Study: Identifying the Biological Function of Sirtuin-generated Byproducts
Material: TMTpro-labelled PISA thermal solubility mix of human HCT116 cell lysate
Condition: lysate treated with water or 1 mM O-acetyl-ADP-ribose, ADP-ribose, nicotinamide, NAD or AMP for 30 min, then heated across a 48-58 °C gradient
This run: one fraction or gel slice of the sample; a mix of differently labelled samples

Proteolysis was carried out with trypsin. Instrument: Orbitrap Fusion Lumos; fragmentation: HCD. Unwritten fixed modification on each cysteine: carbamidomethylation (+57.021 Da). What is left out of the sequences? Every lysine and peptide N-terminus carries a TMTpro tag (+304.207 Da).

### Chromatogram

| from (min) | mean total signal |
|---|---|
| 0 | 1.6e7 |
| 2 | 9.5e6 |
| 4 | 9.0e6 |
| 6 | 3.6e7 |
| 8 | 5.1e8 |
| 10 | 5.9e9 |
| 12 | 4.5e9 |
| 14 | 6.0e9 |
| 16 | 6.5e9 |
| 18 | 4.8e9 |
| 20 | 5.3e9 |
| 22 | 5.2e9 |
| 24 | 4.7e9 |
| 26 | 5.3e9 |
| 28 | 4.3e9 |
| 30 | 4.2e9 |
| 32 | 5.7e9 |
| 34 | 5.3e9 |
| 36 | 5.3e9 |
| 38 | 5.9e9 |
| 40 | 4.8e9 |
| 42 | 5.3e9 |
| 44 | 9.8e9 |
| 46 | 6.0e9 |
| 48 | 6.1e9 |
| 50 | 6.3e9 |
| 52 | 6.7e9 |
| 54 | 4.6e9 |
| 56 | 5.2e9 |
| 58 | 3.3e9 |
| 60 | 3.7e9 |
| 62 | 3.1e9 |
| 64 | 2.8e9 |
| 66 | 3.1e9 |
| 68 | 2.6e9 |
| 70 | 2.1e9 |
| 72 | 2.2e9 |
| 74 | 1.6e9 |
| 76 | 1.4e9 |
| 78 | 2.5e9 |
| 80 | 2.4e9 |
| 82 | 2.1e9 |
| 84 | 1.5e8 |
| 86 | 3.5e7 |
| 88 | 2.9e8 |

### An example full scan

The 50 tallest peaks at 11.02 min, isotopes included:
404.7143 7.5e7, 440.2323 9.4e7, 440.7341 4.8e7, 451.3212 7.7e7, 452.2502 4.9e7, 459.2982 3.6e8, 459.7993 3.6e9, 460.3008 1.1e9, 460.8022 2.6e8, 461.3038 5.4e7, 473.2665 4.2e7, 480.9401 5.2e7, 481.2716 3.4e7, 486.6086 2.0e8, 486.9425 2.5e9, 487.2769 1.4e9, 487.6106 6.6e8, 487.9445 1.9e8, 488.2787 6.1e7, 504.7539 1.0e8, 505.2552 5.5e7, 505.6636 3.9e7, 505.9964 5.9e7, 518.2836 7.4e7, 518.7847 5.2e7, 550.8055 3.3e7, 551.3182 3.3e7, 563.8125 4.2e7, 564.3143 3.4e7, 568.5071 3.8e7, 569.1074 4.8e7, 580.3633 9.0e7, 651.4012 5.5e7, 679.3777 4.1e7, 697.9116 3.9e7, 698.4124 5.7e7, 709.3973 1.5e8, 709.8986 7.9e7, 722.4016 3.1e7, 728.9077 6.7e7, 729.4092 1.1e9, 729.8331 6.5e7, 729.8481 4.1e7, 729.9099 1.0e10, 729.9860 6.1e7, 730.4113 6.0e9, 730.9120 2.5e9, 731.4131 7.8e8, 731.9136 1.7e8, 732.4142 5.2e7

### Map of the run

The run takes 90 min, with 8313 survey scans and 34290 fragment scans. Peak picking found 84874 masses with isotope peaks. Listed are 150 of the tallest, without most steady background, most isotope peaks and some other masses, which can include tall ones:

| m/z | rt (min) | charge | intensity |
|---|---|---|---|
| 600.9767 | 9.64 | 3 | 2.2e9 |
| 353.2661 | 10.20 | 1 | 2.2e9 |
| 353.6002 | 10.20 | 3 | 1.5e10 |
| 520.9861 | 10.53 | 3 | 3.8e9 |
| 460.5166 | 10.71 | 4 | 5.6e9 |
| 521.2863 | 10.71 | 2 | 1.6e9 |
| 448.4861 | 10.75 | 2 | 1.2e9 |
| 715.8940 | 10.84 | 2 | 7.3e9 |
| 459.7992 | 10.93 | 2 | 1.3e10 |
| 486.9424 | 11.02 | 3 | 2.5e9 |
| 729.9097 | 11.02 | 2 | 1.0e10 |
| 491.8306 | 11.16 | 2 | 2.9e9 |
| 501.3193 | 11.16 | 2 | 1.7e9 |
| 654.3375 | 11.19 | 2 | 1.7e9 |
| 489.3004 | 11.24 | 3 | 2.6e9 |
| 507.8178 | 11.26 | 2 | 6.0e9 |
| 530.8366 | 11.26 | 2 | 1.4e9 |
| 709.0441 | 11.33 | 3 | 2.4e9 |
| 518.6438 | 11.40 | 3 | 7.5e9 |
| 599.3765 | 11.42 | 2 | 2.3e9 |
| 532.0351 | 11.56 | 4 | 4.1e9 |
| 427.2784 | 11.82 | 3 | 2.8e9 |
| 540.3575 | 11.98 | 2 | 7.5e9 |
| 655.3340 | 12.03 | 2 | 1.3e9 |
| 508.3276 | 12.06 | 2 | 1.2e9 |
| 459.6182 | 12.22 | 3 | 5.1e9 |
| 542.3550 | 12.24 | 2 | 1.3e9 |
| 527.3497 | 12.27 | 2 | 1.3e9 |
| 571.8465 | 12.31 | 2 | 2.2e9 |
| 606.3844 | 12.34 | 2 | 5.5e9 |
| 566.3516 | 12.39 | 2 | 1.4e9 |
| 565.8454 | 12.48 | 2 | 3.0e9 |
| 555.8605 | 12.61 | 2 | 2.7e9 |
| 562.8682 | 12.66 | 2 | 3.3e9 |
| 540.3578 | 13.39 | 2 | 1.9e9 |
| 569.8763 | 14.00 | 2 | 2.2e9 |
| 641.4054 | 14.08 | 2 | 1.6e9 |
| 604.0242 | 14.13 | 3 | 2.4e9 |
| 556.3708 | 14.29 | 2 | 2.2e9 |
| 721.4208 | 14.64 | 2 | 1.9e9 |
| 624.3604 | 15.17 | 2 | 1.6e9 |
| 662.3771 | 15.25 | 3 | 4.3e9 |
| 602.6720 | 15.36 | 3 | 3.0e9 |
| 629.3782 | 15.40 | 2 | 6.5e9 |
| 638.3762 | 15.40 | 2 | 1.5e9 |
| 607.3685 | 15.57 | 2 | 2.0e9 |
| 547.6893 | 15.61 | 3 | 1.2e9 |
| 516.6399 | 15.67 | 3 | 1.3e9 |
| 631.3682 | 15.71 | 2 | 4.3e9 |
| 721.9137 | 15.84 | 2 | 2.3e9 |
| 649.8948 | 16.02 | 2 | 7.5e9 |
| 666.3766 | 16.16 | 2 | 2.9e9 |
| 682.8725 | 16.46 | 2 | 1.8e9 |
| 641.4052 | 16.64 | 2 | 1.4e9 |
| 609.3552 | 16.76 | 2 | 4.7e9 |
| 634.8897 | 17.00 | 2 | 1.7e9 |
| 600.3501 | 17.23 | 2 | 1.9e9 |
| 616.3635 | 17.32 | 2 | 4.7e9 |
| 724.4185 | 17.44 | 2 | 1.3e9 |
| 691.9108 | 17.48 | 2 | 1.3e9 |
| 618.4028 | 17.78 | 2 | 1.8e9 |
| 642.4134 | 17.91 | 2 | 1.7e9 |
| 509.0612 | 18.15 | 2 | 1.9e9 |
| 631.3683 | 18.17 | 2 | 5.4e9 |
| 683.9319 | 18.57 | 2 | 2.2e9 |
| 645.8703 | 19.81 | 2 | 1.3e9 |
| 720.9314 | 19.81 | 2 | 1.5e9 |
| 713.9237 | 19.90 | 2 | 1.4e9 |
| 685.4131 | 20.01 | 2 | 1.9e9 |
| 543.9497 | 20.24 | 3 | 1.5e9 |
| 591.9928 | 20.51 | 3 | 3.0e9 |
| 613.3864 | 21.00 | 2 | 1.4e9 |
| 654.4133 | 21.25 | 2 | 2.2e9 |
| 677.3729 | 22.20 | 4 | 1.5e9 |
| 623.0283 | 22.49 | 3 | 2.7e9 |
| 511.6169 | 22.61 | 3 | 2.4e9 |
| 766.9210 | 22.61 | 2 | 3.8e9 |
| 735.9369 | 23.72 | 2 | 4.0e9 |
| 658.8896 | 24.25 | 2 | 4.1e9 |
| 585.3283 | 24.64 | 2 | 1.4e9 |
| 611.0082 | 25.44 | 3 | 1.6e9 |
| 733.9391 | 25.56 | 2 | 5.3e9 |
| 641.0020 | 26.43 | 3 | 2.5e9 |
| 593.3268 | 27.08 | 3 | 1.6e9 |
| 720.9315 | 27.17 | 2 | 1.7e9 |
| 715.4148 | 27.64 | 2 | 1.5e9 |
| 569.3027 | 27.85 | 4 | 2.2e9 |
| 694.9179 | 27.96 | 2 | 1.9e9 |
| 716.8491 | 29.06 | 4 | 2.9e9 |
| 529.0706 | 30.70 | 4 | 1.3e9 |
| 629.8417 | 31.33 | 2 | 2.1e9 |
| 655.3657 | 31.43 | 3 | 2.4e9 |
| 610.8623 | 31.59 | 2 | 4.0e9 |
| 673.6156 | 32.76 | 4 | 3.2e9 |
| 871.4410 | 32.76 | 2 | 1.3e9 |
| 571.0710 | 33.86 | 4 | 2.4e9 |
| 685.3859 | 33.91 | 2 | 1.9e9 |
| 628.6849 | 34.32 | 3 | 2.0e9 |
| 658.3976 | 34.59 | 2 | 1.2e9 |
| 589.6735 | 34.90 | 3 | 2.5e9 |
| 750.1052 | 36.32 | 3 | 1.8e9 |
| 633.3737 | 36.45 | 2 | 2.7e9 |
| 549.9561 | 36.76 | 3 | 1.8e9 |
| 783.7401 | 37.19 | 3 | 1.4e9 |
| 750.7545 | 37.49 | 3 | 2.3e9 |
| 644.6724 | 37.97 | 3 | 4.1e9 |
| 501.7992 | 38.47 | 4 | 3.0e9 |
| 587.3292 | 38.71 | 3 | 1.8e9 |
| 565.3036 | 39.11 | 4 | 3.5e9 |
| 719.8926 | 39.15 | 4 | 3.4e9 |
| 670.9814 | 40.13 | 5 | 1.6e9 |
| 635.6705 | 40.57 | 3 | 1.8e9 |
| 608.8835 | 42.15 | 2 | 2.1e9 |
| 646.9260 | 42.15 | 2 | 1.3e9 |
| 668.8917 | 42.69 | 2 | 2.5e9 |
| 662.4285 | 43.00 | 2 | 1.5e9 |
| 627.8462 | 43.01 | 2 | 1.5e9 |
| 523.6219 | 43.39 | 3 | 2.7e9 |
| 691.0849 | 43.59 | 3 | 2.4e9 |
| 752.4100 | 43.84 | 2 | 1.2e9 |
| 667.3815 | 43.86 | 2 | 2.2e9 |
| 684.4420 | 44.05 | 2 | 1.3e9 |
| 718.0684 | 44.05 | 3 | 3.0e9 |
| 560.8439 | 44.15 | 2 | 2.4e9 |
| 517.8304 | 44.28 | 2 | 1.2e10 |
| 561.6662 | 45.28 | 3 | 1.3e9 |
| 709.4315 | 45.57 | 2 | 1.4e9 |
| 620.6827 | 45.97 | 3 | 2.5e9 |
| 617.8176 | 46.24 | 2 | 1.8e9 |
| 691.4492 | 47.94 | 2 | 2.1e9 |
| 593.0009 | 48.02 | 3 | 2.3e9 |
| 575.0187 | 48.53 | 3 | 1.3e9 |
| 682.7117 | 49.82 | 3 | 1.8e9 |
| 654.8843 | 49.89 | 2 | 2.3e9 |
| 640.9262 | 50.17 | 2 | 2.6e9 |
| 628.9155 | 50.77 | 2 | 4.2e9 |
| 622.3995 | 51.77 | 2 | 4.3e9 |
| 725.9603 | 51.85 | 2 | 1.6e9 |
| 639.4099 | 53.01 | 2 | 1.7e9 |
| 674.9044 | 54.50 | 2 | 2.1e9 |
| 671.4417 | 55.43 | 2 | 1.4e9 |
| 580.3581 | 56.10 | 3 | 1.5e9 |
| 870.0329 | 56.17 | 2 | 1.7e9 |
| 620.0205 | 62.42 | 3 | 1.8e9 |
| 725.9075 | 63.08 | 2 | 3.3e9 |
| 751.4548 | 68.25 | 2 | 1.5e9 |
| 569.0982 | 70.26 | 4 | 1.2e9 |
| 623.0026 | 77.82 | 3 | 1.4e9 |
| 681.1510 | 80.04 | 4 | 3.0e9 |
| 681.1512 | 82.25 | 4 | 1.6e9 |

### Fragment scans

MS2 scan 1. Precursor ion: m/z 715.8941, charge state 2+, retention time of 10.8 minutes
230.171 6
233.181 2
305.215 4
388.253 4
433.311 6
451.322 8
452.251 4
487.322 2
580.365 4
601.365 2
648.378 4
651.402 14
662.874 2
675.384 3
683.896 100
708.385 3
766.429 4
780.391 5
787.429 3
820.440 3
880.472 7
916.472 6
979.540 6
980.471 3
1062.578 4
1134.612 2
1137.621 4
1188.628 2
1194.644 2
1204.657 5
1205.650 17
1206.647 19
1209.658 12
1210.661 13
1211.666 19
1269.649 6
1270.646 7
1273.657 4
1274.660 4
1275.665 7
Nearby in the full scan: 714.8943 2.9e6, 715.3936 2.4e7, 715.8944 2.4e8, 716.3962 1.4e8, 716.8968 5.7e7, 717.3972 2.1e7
Candidate: M[+15.9949]VNDAEK [0.99]
Peak assignments: {"451.322": "y1", "580.365": "y2", "651.402": "y3", "766.429": "y4", "880.472": "y5", "979.540": "y6", "452.251": "b1", "780.391": "b4", "980.471": "b6", "433.311": "y1-H2O", "487.322": "b2-CH4SO", "601.365": "b3-CH4SO", "787.429": "b5-CH4SO", "916.472": "b6-CH4SO", "683.896": "p-CH4SO²⁺", "305.215": "cleaved tag"}

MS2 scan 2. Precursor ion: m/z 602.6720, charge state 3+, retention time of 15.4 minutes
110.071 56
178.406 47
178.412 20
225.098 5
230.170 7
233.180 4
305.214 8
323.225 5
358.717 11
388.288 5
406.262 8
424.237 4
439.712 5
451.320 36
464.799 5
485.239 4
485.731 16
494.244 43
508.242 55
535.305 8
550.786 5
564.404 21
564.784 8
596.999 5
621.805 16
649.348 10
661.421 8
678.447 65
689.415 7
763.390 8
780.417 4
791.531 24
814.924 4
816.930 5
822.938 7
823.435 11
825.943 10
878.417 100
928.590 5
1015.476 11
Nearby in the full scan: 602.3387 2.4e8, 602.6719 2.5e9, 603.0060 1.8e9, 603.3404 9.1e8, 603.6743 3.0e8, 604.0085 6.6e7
Candidate: TENNDHINLK [0.99]
Peak assignments: {"451.320": "y1", "564.404": "y2", "678.447": "y3", "791.531": "y4", "928.590": "y5", "464.799": "y5²⁺", "406.262": "b1", "535.305": "b2", "649.348": "b3", "763.390": "b4", "878.417": "b5", "1015.476": "b6", "508.242": "b6²⁺", "564.784": "b7²⁺", "621.805": "b8²⁺", "661.421": "y3-NH3", "596.999": "p-NH3³⁺", "110.071": "imm H", "305.214": "cleaved tag"}

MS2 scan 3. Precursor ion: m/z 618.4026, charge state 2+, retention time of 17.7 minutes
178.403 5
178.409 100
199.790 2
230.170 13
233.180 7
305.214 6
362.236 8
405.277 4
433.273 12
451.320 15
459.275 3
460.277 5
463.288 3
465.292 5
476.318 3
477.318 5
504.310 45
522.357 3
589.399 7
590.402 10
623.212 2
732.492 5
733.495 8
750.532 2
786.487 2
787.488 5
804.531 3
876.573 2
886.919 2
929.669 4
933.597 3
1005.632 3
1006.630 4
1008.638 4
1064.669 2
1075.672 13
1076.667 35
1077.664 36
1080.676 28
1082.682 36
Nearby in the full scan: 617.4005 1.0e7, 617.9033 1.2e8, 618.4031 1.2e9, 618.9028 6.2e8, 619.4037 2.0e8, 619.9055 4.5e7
Candidate: GAAIPAK [0.95]
Peak assignments: {"451.320": "y1", "522.357": "y2", "732.492": "y4", "362.236": "b1", "433.273": "b2", "504.310": "b3", "405.277": "a2", "476.318": "a3", "305.214": "cleaved tag"}

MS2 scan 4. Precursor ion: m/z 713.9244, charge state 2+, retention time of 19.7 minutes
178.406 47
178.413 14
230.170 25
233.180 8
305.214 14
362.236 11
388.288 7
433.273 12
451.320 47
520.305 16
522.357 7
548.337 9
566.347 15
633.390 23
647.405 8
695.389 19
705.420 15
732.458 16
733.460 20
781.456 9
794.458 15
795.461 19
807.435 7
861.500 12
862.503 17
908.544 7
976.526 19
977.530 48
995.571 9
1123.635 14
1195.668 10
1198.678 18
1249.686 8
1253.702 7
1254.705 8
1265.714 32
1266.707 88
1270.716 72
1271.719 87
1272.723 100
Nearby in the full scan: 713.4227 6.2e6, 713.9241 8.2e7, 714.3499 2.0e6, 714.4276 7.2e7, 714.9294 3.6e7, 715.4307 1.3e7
Candidate: GASIVEDK [0.99]
Peak assignments: {"451.320": "y1", "566.347": "y2", "695.389": "y3", "794.458": "y4", "362.236": "b1", "433.273": "b2", "520.305": "b3", "633.390": "b4", "732.458": "b5", "861.500": "b6", "976.526": "b7", "548.337": "y2-H2O", "305.214": "cleaved tag"}

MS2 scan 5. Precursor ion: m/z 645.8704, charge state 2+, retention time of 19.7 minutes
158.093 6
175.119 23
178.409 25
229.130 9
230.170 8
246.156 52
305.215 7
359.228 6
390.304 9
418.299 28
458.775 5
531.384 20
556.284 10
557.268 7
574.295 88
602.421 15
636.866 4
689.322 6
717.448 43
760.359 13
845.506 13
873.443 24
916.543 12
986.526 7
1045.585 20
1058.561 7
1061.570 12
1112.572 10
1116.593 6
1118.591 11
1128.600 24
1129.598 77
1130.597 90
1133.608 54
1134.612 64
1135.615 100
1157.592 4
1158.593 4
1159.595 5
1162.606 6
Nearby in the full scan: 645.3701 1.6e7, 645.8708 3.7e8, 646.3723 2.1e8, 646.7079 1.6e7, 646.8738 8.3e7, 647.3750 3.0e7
Candidate: LLADQAEAR [0.99]
Peak assignments: {"175.119": "y1", "246.156": "y2", "574.295": "y5", "689.322": "y6", "760.359": "y7", "873.443": "y8", "418.299": "b1", "531.384": "b2", "602.421": "b3", "717.448": "b4", "845.506": "b5", "916.543": "b6", "1045.585": "b7", "158.093": "y1-NH3", "229.130": "y2-NH3", "556.284": "y5-H2O", "557.268": "y5-NH3", "390.304": "a1", "636.866": "p-H2O²⁺", "305.215": "cleaved tag"}

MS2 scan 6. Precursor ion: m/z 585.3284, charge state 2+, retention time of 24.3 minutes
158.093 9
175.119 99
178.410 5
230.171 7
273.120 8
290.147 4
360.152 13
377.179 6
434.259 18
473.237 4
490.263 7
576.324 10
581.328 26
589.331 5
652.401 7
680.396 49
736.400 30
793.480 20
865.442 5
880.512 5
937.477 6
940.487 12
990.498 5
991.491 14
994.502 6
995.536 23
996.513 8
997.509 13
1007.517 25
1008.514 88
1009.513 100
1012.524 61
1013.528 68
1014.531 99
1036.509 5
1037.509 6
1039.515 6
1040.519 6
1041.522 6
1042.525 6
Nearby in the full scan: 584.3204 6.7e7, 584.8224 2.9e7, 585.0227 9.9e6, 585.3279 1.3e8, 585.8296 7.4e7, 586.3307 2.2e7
Candidate: EFVISDR [0.99]
Peak assignments: {"175.119": "y1", "290.147": "y2", "377.179": "y3", "490.263": "y4", "589.331": "y5", "736.400": "y6", "434.259": "b1", "581.328": "b2", "680.396": "b3", "793.480": "b4", "880.512": "b5", "995.536": "b6", "158.093": "y1-NH3", "273.120": "y2-NH3", "360.152": "y3-NH3", "473.237": "y4-NH3", "652.401": "a3", "576.324": "p-H2O²⁺"}

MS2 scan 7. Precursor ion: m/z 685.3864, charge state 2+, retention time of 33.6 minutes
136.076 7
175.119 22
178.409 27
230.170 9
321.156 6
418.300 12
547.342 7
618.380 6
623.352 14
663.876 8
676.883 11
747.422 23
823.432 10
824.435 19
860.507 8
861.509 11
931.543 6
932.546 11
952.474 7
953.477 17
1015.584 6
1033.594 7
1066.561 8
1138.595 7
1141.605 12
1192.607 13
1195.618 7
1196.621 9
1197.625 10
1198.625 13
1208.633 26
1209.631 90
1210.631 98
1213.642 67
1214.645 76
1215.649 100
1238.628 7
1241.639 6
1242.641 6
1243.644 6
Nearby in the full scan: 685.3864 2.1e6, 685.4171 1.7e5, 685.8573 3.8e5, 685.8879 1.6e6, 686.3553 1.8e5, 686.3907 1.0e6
Candidate: LEAEIATYR [0.99]
Peak assignments: {"175.119": "y1", "623.352": "y5", "823.432": "y7", "952.474": "y8", "418.300": "b1", "547.342": "b2", "618.380": "b3", "747.422": "b4", "860.507": "b5", "931.543": "b6", "321.156": "y2-NH3", "136.076": "imm Y"}

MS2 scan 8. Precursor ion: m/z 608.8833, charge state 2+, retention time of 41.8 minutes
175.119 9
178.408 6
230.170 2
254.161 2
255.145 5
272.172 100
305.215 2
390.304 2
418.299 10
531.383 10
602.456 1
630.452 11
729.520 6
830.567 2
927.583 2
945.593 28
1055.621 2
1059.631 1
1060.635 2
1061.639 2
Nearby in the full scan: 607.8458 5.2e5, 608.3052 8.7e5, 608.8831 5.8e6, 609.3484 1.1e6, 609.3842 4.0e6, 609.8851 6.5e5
Candidate: LLVVTDPR [0.99]
Peak assignments: {"175.119": "y1", "272.172": "y2", "418.299": "b1", "531.383": "b2", "630.452": "b3", "729.520": "b4", "830.567": "b5", "945.593": "b6", "254.161": "y2-H2O", "255.145": "y2-NH3", "927.583": "b6-H2O", "390.304": "a1", "602.456": "a3", "305.215": "cleaved tag"}

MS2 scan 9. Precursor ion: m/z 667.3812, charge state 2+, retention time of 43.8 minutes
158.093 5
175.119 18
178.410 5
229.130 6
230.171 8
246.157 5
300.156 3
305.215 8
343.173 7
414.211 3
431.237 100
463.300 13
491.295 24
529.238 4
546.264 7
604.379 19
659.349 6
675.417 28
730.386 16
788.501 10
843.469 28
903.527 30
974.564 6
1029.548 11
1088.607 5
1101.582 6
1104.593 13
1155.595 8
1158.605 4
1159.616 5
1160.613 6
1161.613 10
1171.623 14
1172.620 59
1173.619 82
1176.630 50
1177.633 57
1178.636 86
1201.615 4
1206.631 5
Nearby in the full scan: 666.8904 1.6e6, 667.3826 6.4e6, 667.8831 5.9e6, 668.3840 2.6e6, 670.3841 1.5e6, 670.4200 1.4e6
Candidate: WLAIDANAR [0.99]
Peak assignments: {"175.119": "y1", "246.157": "y2", "431.237": "y4", "546.264": "y5", "659.349": "y6", "730.386": "y7", "843.469": "y8", "491.295": "b1", "604.379": "b2", "675.417": "b3", "788.501": "b4", "903.527": "b5", "974.564": "b6", "1088.607": "b7", "158.093": "y1-NH3", "229.130": "y2-NH3", "343.173": "y3-NH3", "414.211": "y4-NH3", "529.238": "y5-NH3", "463.300": "a1", "300.156": "internal AID", "305.215": "cleaved tag"}

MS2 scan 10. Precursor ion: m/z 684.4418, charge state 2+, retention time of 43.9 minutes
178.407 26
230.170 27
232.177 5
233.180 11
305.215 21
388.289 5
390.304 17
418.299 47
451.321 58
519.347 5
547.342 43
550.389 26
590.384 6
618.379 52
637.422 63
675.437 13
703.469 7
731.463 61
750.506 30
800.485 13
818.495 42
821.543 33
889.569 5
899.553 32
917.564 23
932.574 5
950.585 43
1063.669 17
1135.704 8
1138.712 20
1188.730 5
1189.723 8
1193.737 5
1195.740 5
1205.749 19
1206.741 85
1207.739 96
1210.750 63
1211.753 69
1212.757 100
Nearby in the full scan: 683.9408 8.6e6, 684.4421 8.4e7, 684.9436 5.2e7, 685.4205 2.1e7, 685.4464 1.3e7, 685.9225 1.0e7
Candidate: LEALSVK [0.99]
Peak assignments: {"451.321": "y1", "550.389": "y2", "637.422": "y3", "750.506": "y4", "821.543": "y5", "950.585": "y6", "418.299": "b1", "547.342": "b2", "618.379": "b3", "731.463": "b4", "818.495": "b5", "917.564": "b6", "932.574": "y6-H2O", "800.485": "b5-H2O", "899.553": "b6-H2O", "390.304": "a1", "519.347": "a2", "590.384": "a3", "703.469": "a4", "889.569": "a6", "675.437": "p-H2O²⁺", "305.215": "cleaved tag"}

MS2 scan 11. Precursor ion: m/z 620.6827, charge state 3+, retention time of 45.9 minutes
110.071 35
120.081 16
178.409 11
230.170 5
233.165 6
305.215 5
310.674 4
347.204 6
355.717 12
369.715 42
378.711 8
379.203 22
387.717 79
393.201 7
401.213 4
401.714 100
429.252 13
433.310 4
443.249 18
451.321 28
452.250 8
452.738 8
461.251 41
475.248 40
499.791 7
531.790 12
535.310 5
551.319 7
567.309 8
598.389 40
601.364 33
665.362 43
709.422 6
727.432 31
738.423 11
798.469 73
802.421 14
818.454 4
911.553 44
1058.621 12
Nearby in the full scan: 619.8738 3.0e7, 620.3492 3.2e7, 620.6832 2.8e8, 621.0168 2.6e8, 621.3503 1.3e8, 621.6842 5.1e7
Candidate: M[+15.9949]VNHFIAEFK [0.99]
Peak assignments: {"451.321": "y1", "598.389": "y2", "727.432": "y3", "798.469": "y4", "911.553": "y5", "1058.621": "y6", "452.250": "b1", "551.319": "b2", "665.362": "b3", "802.421": "b4", "401.714": "b4²⁺", "475.248": "b5²⁺", "531.790": "b6²⁺", "567.309": "b7²⁺", "433.310": "y1-H2O", "709.422": "y3-H2O", "601.364": "b3-CH4SO", "738.423": "b4-CH4SO", "393.201": "b4-NH3²⁺", "110.071": "imm H", "120.081": "imm F", "305.215": "cleaved tag"}

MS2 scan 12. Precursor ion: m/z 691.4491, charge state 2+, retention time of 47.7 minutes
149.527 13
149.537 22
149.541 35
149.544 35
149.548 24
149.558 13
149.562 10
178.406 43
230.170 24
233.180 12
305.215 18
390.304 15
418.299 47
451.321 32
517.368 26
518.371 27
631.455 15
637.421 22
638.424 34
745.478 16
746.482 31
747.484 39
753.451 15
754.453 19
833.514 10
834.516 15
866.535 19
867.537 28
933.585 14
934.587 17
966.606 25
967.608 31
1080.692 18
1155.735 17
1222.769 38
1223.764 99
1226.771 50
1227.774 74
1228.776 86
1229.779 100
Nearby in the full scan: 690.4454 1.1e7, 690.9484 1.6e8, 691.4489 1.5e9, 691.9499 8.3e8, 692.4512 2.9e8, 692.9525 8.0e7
Candidate: LVLDSVK [0.85] or something else [0.15]
Peak assignments: {"451.321": "y1", "637.421": "y3", "418.299": "b1", "517.368": "b2", "745.478": "b4", "390.304": "a1", "305.215": "cleaved tag"}

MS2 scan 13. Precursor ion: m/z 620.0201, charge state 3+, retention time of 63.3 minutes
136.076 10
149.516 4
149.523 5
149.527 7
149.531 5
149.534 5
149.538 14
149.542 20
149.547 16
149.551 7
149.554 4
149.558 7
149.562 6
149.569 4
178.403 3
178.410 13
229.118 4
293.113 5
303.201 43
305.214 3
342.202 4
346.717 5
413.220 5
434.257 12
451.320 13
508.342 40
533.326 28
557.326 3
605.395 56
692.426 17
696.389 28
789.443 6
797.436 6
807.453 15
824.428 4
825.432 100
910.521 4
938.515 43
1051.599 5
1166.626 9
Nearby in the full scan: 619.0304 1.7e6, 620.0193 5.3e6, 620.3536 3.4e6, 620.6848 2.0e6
Candidate: EVYELLDSPGK [0.99]
Peak assignments: {"451.320": "y1", "508.342": "y2", "605.395": "y3", "303.201": "y3²⁺", "692.426": "y4", "346.717": "y4²⁺", "807.453": "y5", "434.257": "b1", "533.326": "b2", "696.389": "b3", "825.432": "b4", "938.515": "b5", "1051.599": "b6", "1166.626": "b7", "789.443": "y5-H2O", "797.436": "a4", "910.521": "a5", "229.118": "internal LD", "293.113": "internal YE", "342.202": "internal LLD", "136.076": "imm Y", "305.214": "cleaved tag"}

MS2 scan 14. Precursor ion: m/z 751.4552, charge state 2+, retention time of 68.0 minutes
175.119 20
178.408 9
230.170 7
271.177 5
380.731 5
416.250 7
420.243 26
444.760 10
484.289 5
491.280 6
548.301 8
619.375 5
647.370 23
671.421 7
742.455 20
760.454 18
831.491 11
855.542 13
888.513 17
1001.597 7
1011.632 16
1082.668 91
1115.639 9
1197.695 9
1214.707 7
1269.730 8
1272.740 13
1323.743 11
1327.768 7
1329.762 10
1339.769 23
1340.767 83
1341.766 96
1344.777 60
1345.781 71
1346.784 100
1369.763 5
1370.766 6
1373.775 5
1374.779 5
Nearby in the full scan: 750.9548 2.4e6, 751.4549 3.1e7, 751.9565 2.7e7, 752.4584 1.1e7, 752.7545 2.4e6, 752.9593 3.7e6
Candidate: DAGVIAGLNVLR [0.99]
Peak assignments: {"175.119": "y1", "671.421": "y6", "742.455": "y7", "855.542": "y8", "1011.632": "y10", "1082.668": "y11", "420.243": "b1", "491.280": "b2", "548.301": "b3", "647.370": "b4", "760.454": "b5", "831.491": "b6", "888.513": "b7", "1001.597": "b8", "1115.639": "b9", "1214.707": "b10", "271.177": "y2-NH3", "484.289": "y4-NH3", "619.375": "a4"}

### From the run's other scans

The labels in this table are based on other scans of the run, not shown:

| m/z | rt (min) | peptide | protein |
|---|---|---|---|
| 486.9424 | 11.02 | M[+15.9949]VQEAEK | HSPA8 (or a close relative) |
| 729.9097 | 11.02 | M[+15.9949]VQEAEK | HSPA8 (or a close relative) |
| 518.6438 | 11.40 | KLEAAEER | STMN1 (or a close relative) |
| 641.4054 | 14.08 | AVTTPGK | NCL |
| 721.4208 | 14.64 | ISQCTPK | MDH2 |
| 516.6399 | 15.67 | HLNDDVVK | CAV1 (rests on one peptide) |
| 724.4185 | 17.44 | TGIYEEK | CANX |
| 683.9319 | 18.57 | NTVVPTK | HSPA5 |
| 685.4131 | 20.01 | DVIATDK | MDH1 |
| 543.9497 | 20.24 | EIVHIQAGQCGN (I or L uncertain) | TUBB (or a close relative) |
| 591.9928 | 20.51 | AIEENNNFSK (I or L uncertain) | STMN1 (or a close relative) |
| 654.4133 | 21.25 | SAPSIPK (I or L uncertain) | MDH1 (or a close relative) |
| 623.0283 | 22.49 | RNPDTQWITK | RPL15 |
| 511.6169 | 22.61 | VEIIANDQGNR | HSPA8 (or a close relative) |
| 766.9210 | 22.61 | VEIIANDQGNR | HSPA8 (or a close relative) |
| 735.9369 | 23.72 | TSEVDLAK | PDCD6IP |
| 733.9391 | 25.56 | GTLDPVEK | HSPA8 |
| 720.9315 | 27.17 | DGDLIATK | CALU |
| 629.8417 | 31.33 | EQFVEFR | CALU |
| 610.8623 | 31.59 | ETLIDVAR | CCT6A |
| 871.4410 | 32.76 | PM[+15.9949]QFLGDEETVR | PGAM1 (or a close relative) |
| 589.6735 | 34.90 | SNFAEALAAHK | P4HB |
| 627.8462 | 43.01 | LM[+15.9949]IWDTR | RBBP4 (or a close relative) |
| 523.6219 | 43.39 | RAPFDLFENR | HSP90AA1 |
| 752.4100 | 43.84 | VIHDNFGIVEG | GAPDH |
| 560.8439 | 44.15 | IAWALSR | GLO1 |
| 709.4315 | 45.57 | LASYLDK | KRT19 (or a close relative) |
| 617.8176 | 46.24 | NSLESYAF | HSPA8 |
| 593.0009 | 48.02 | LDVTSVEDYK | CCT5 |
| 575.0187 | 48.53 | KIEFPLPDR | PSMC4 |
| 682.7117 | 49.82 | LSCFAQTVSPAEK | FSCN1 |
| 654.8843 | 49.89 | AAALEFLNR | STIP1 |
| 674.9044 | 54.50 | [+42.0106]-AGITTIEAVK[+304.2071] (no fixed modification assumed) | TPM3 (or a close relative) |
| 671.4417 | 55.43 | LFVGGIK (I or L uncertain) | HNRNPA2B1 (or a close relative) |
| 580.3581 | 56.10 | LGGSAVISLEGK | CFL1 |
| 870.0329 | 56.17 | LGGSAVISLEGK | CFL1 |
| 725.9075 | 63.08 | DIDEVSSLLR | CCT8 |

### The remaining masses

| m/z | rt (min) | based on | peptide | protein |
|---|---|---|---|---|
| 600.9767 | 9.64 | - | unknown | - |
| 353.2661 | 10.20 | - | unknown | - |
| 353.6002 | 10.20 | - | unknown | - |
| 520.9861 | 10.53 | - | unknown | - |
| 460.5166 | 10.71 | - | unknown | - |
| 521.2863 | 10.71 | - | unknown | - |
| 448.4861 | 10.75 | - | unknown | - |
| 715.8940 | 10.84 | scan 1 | M[+15.9949]VNDAEK | HSPA5 |
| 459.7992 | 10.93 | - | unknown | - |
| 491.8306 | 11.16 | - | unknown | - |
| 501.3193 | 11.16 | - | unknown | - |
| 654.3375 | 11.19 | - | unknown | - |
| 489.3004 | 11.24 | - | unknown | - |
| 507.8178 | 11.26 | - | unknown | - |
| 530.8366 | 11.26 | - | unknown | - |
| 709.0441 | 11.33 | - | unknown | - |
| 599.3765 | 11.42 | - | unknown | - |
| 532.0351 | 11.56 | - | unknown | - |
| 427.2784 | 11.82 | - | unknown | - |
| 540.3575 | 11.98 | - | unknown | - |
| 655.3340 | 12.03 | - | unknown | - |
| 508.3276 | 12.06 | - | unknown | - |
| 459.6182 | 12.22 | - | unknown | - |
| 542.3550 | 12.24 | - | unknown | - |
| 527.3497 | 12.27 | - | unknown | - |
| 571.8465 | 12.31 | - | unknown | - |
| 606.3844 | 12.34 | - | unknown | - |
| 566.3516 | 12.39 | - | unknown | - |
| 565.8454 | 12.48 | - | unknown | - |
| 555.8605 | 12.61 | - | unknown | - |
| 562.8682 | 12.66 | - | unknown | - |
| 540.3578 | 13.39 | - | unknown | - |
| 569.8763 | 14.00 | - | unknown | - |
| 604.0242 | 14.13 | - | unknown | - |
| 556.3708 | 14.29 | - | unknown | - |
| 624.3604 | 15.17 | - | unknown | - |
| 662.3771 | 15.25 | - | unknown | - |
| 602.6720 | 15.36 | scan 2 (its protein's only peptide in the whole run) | TENNDHINLK | SUMO2 (rests on one peptide) |
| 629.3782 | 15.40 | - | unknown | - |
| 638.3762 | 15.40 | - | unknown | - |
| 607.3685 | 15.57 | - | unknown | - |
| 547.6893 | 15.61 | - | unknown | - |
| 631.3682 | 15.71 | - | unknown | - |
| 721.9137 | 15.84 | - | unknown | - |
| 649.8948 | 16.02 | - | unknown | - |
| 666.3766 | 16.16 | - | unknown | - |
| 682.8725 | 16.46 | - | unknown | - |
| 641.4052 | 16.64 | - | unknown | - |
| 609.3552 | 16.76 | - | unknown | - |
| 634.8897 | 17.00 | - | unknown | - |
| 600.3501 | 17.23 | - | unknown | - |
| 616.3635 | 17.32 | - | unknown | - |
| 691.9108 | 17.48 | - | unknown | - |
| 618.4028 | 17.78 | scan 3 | GAAIPAK | NCL |
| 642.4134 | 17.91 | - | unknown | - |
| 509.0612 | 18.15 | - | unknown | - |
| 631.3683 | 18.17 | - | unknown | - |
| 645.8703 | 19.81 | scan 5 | LLADQAEAR | RPL19 |
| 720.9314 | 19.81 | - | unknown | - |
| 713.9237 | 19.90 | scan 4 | GASIVEDK | GLUD2 (or a close relative) |
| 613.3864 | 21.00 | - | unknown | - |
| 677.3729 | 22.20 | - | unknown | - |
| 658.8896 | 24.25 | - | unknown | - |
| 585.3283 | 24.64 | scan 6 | EFVISDR | COTL1 |
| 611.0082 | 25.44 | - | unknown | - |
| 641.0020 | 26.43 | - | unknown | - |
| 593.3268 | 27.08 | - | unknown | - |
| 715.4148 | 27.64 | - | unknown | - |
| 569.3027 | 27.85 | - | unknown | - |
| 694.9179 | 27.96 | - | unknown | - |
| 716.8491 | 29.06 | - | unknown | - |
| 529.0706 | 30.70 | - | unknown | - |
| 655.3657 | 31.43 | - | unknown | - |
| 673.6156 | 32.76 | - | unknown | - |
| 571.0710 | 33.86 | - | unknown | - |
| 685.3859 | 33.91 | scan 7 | LEAEIATYR | KRT18 (or a close relative) |
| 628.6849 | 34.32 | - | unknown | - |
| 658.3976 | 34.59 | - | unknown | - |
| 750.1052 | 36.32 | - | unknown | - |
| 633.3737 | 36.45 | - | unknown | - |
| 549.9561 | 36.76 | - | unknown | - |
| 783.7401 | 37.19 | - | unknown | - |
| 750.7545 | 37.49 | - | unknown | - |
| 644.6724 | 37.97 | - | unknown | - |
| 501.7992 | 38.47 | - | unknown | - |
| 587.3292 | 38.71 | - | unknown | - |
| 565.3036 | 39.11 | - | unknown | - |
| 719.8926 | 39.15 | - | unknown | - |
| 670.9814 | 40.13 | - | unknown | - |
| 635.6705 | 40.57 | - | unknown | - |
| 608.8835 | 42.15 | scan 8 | LLVVTDPR | RPSA (or a close relative) |
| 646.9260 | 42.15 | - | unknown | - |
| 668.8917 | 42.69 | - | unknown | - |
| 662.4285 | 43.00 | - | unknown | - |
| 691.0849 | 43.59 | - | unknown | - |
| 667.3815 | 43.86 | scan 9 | WLAIDANAR | KPNB1 |
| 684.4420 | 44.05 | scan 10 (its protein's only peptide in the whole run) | LEALSVK | RANBP1 (or a close relative) (rests on one peptide) |
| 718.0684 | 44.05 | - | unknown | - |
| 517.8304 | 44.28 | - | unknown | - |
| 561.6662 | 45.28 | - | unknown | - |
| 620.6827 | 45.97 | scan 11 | M[+15.9949]VNHFIAEFK | HSPA8 |
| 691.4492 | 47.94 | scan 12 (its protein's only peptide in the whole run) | LVLDSVK | TBCA (rests on one peptide) |
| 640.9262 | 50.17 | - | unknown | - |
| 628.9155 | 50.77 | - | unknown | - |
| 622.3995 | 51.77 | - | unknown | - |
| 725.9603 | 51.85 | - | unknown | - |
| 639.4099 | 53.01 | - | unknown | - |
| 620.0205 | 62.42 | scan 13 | EVYELLDSPGK | PAICS |
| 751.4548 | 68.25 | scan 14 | DAGVIAGLNVLR | HSPA1A (or a close relative) |
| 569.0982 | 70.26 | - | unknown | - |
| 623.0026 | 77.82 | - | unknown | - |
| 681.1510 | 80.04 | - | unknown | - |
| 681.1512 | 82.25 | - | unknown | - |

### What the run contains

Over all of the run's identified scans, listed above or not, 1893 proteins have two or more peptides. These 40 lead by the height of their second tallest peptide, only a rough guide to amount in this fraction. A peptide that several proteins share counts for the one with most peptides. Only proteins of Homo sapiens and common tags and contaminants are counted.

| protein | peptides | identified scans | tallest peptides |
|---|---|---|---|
| Heat shock cognate 71 kDa protein (HSPA8, P11142) | 28 | 53 | 1.0e10 5.3e9 3.8e9 |
| Stathmin (STMN1, P16949) | 8 | 23 | 7.5e9 3.0e9 2.1e8 |
| Endoplasmic reticulum chaperone BiP (HSPA5, P11021) | 16 | 21 | 7.3e9 2.2e9 6.6e8 |
| Isoform 2 of Tropomyosin alpha-3 chain (TPM3, P06753-2) | 5 | 15 | 3.5e9 2.1e9 9.8e8 |
| Heat shock 70 kDa protein 1A (HSPA1A, P0DMV8) | 14 | 32 | 3.7e9 1.9e9 1.5e9 |
| Malate dehydrogenase, cytoplasmic (MDH1, P40925) | 10 | 14 | 2.2e9 1.9e9 4.0e8 |
| Calumenin (CALU, O43852) | 9 | 15 | 2.1e9 1.7e9 3.8e8 |
| Nucleolin (NCL, P19338) | 11 | 15 | 1.8e9 1.6e9 4.0e8 |
| Elongation factor 2 (EEF2, P13639) | 29 | 48 | 1.1e9 1.0e9 7.0e8 |
| Actin, cytoplasmic 2 (ACTG1, P63261) (or a close relative) | 25 | 60 | 3.0e9 9.9e8 1.1e8 |
| Fascin (FSCN1, Q16658) | 7 | 20 | 1.8e9 9.4e8 1.9e7 |
| Calnexin (CANX, P27824) | 8 | 17 | 1.3e9 9.1e8 5.3e8 |
| T-complex protein 1 subunit epsilon (CCT5, P48643) | 16 | 29 | 2.3e9 8.4e8 7.2e8 |
| Glycine--tRNA ligase (GARS1, P41250) | 14 | 23 | 8.4e8 7.8e8 2.6e7 |
| Heat shock protein HSP 90-beta (HSP90AB1, P08238) | 32 | 98 | 1.8e9 7.2e8 2.9e8 |
| Elongation factor 1-alpha 1 (EEF1A1, P68104) (or a close relative) | 20 | 29 | 9.3e8 7.2e8 7.1e8 |
| Tubulin beta chain (TUBB, P07437) | 23 | 46 | 1.5e9 6.9e8 3.2e8 |
| Tropomyosin alpha-4 chain (TPM4, P67936) | 2 | 3 | 1.1e9 6.8e8 |
| Stress-70 protein, mitochondrial (HSPA9, P38646) | 20 | 32 | 1.1e9 6.7e8 4.5e8 |
| Phosphoglycerate kinase 1 (PGK1, P00558) | 22 | 28 | 9.9e8 6.3e8 7.4e7 |
| Tyrosine--tRNA ligase, cytoplasmic (YARS1, P54577) | 10 | 10 | 8.9e8 6.0e8 1.9e8 |
| Large ribosomal subunit protein eL15 (RPL15, P61313) | 2 | 3 | 2.7e9 5.8e8 |
| 6-phosphogluconate dehydrogenase, decarboxylating (PGD, P52209) | 5 | 11 | 1.2e9 5.4e8 5.8e7 |
| Ribosome-binding protein 1 (RRBP1, Q9P2E9) | 14 | 20 | 1.1e9 5.2e8 1.2e8 |
| Poly(rC)-binding protein 1 (PCBP1, Q15365) | 15 | 24 | 1.0e9 5.1e8 1.2e8 |
| Chloride intracellular channel protein 1 (CLIC1, O00299) | 5 | 11 | 9.6e8 5.1e8 4.3e7 |
| Annexin A2 (ANXA2, P07355) | 13 | 20 | 5.7e8 5.0e8 3.3e8 |
| Large ribosomal subunit protein eL19 (RPL19, P84098) | 2 | 9 | 1.3e9 4.9e8 |
| T-complex protein 1 subunit theta (CCT8, P50990) | 14 | 24 | 3.3e9 4.8e8 3.3e8 |
| Glucosidase 2 subunit beta (PRKCSH, P14314) | 11 | 17 | 4.8e8 4.7e8 7.4e7 |
| Transaldolase (TALDO1, P37837) | 5 | 13 | 4.7e8 4.5e8 7.3e7 |
| Keratin, type II cytoskeletal 8 (KRT8, P05787) | 16 | 53 | 9.3e8 4.4e8 2.8e8 |
| Aspartate aminotransferase, mitochondrial (GOT2, P00505) | 9 | 24 | 7.1e8 4.4e8 1.4e8 |
| Transitional endoplasmic reticulum ATPase (VCP, P55072) | 12 | 17 | 1.1e9 4.4e8 2.2e8 |
| Protein disulfide-isomerase A3 (PDIA3, P30101) | 10 | 13 | 4.2e8 4.0e8 1.5e8 |
| Eukaryotic translation initiation factor 3 subunit G (EIF3G, O75821) | 3 | 3 | 7.6e8 3.9e8 1.2e8 |
| Albumin (ALB, P02769, Bos taurus), a common contaminant | 27 | 45 | 1.2e9 3.8e8 3.0e8 |
| Microtubule-associated protein 4 (MAP4, P27816) | 18 | 34 | 3.9e8 3.8e8 1.7e8 |
| Filamin-A (FLNA, P21333) | 18 | 26 | 6.8e8 3.8e8 1.1e8 |
| Neuroblast differentiation-associated protein AHNAK (AHNAK, Q09666) | 27 | 32 | 3.9e8 3.6e8 2.5e8 |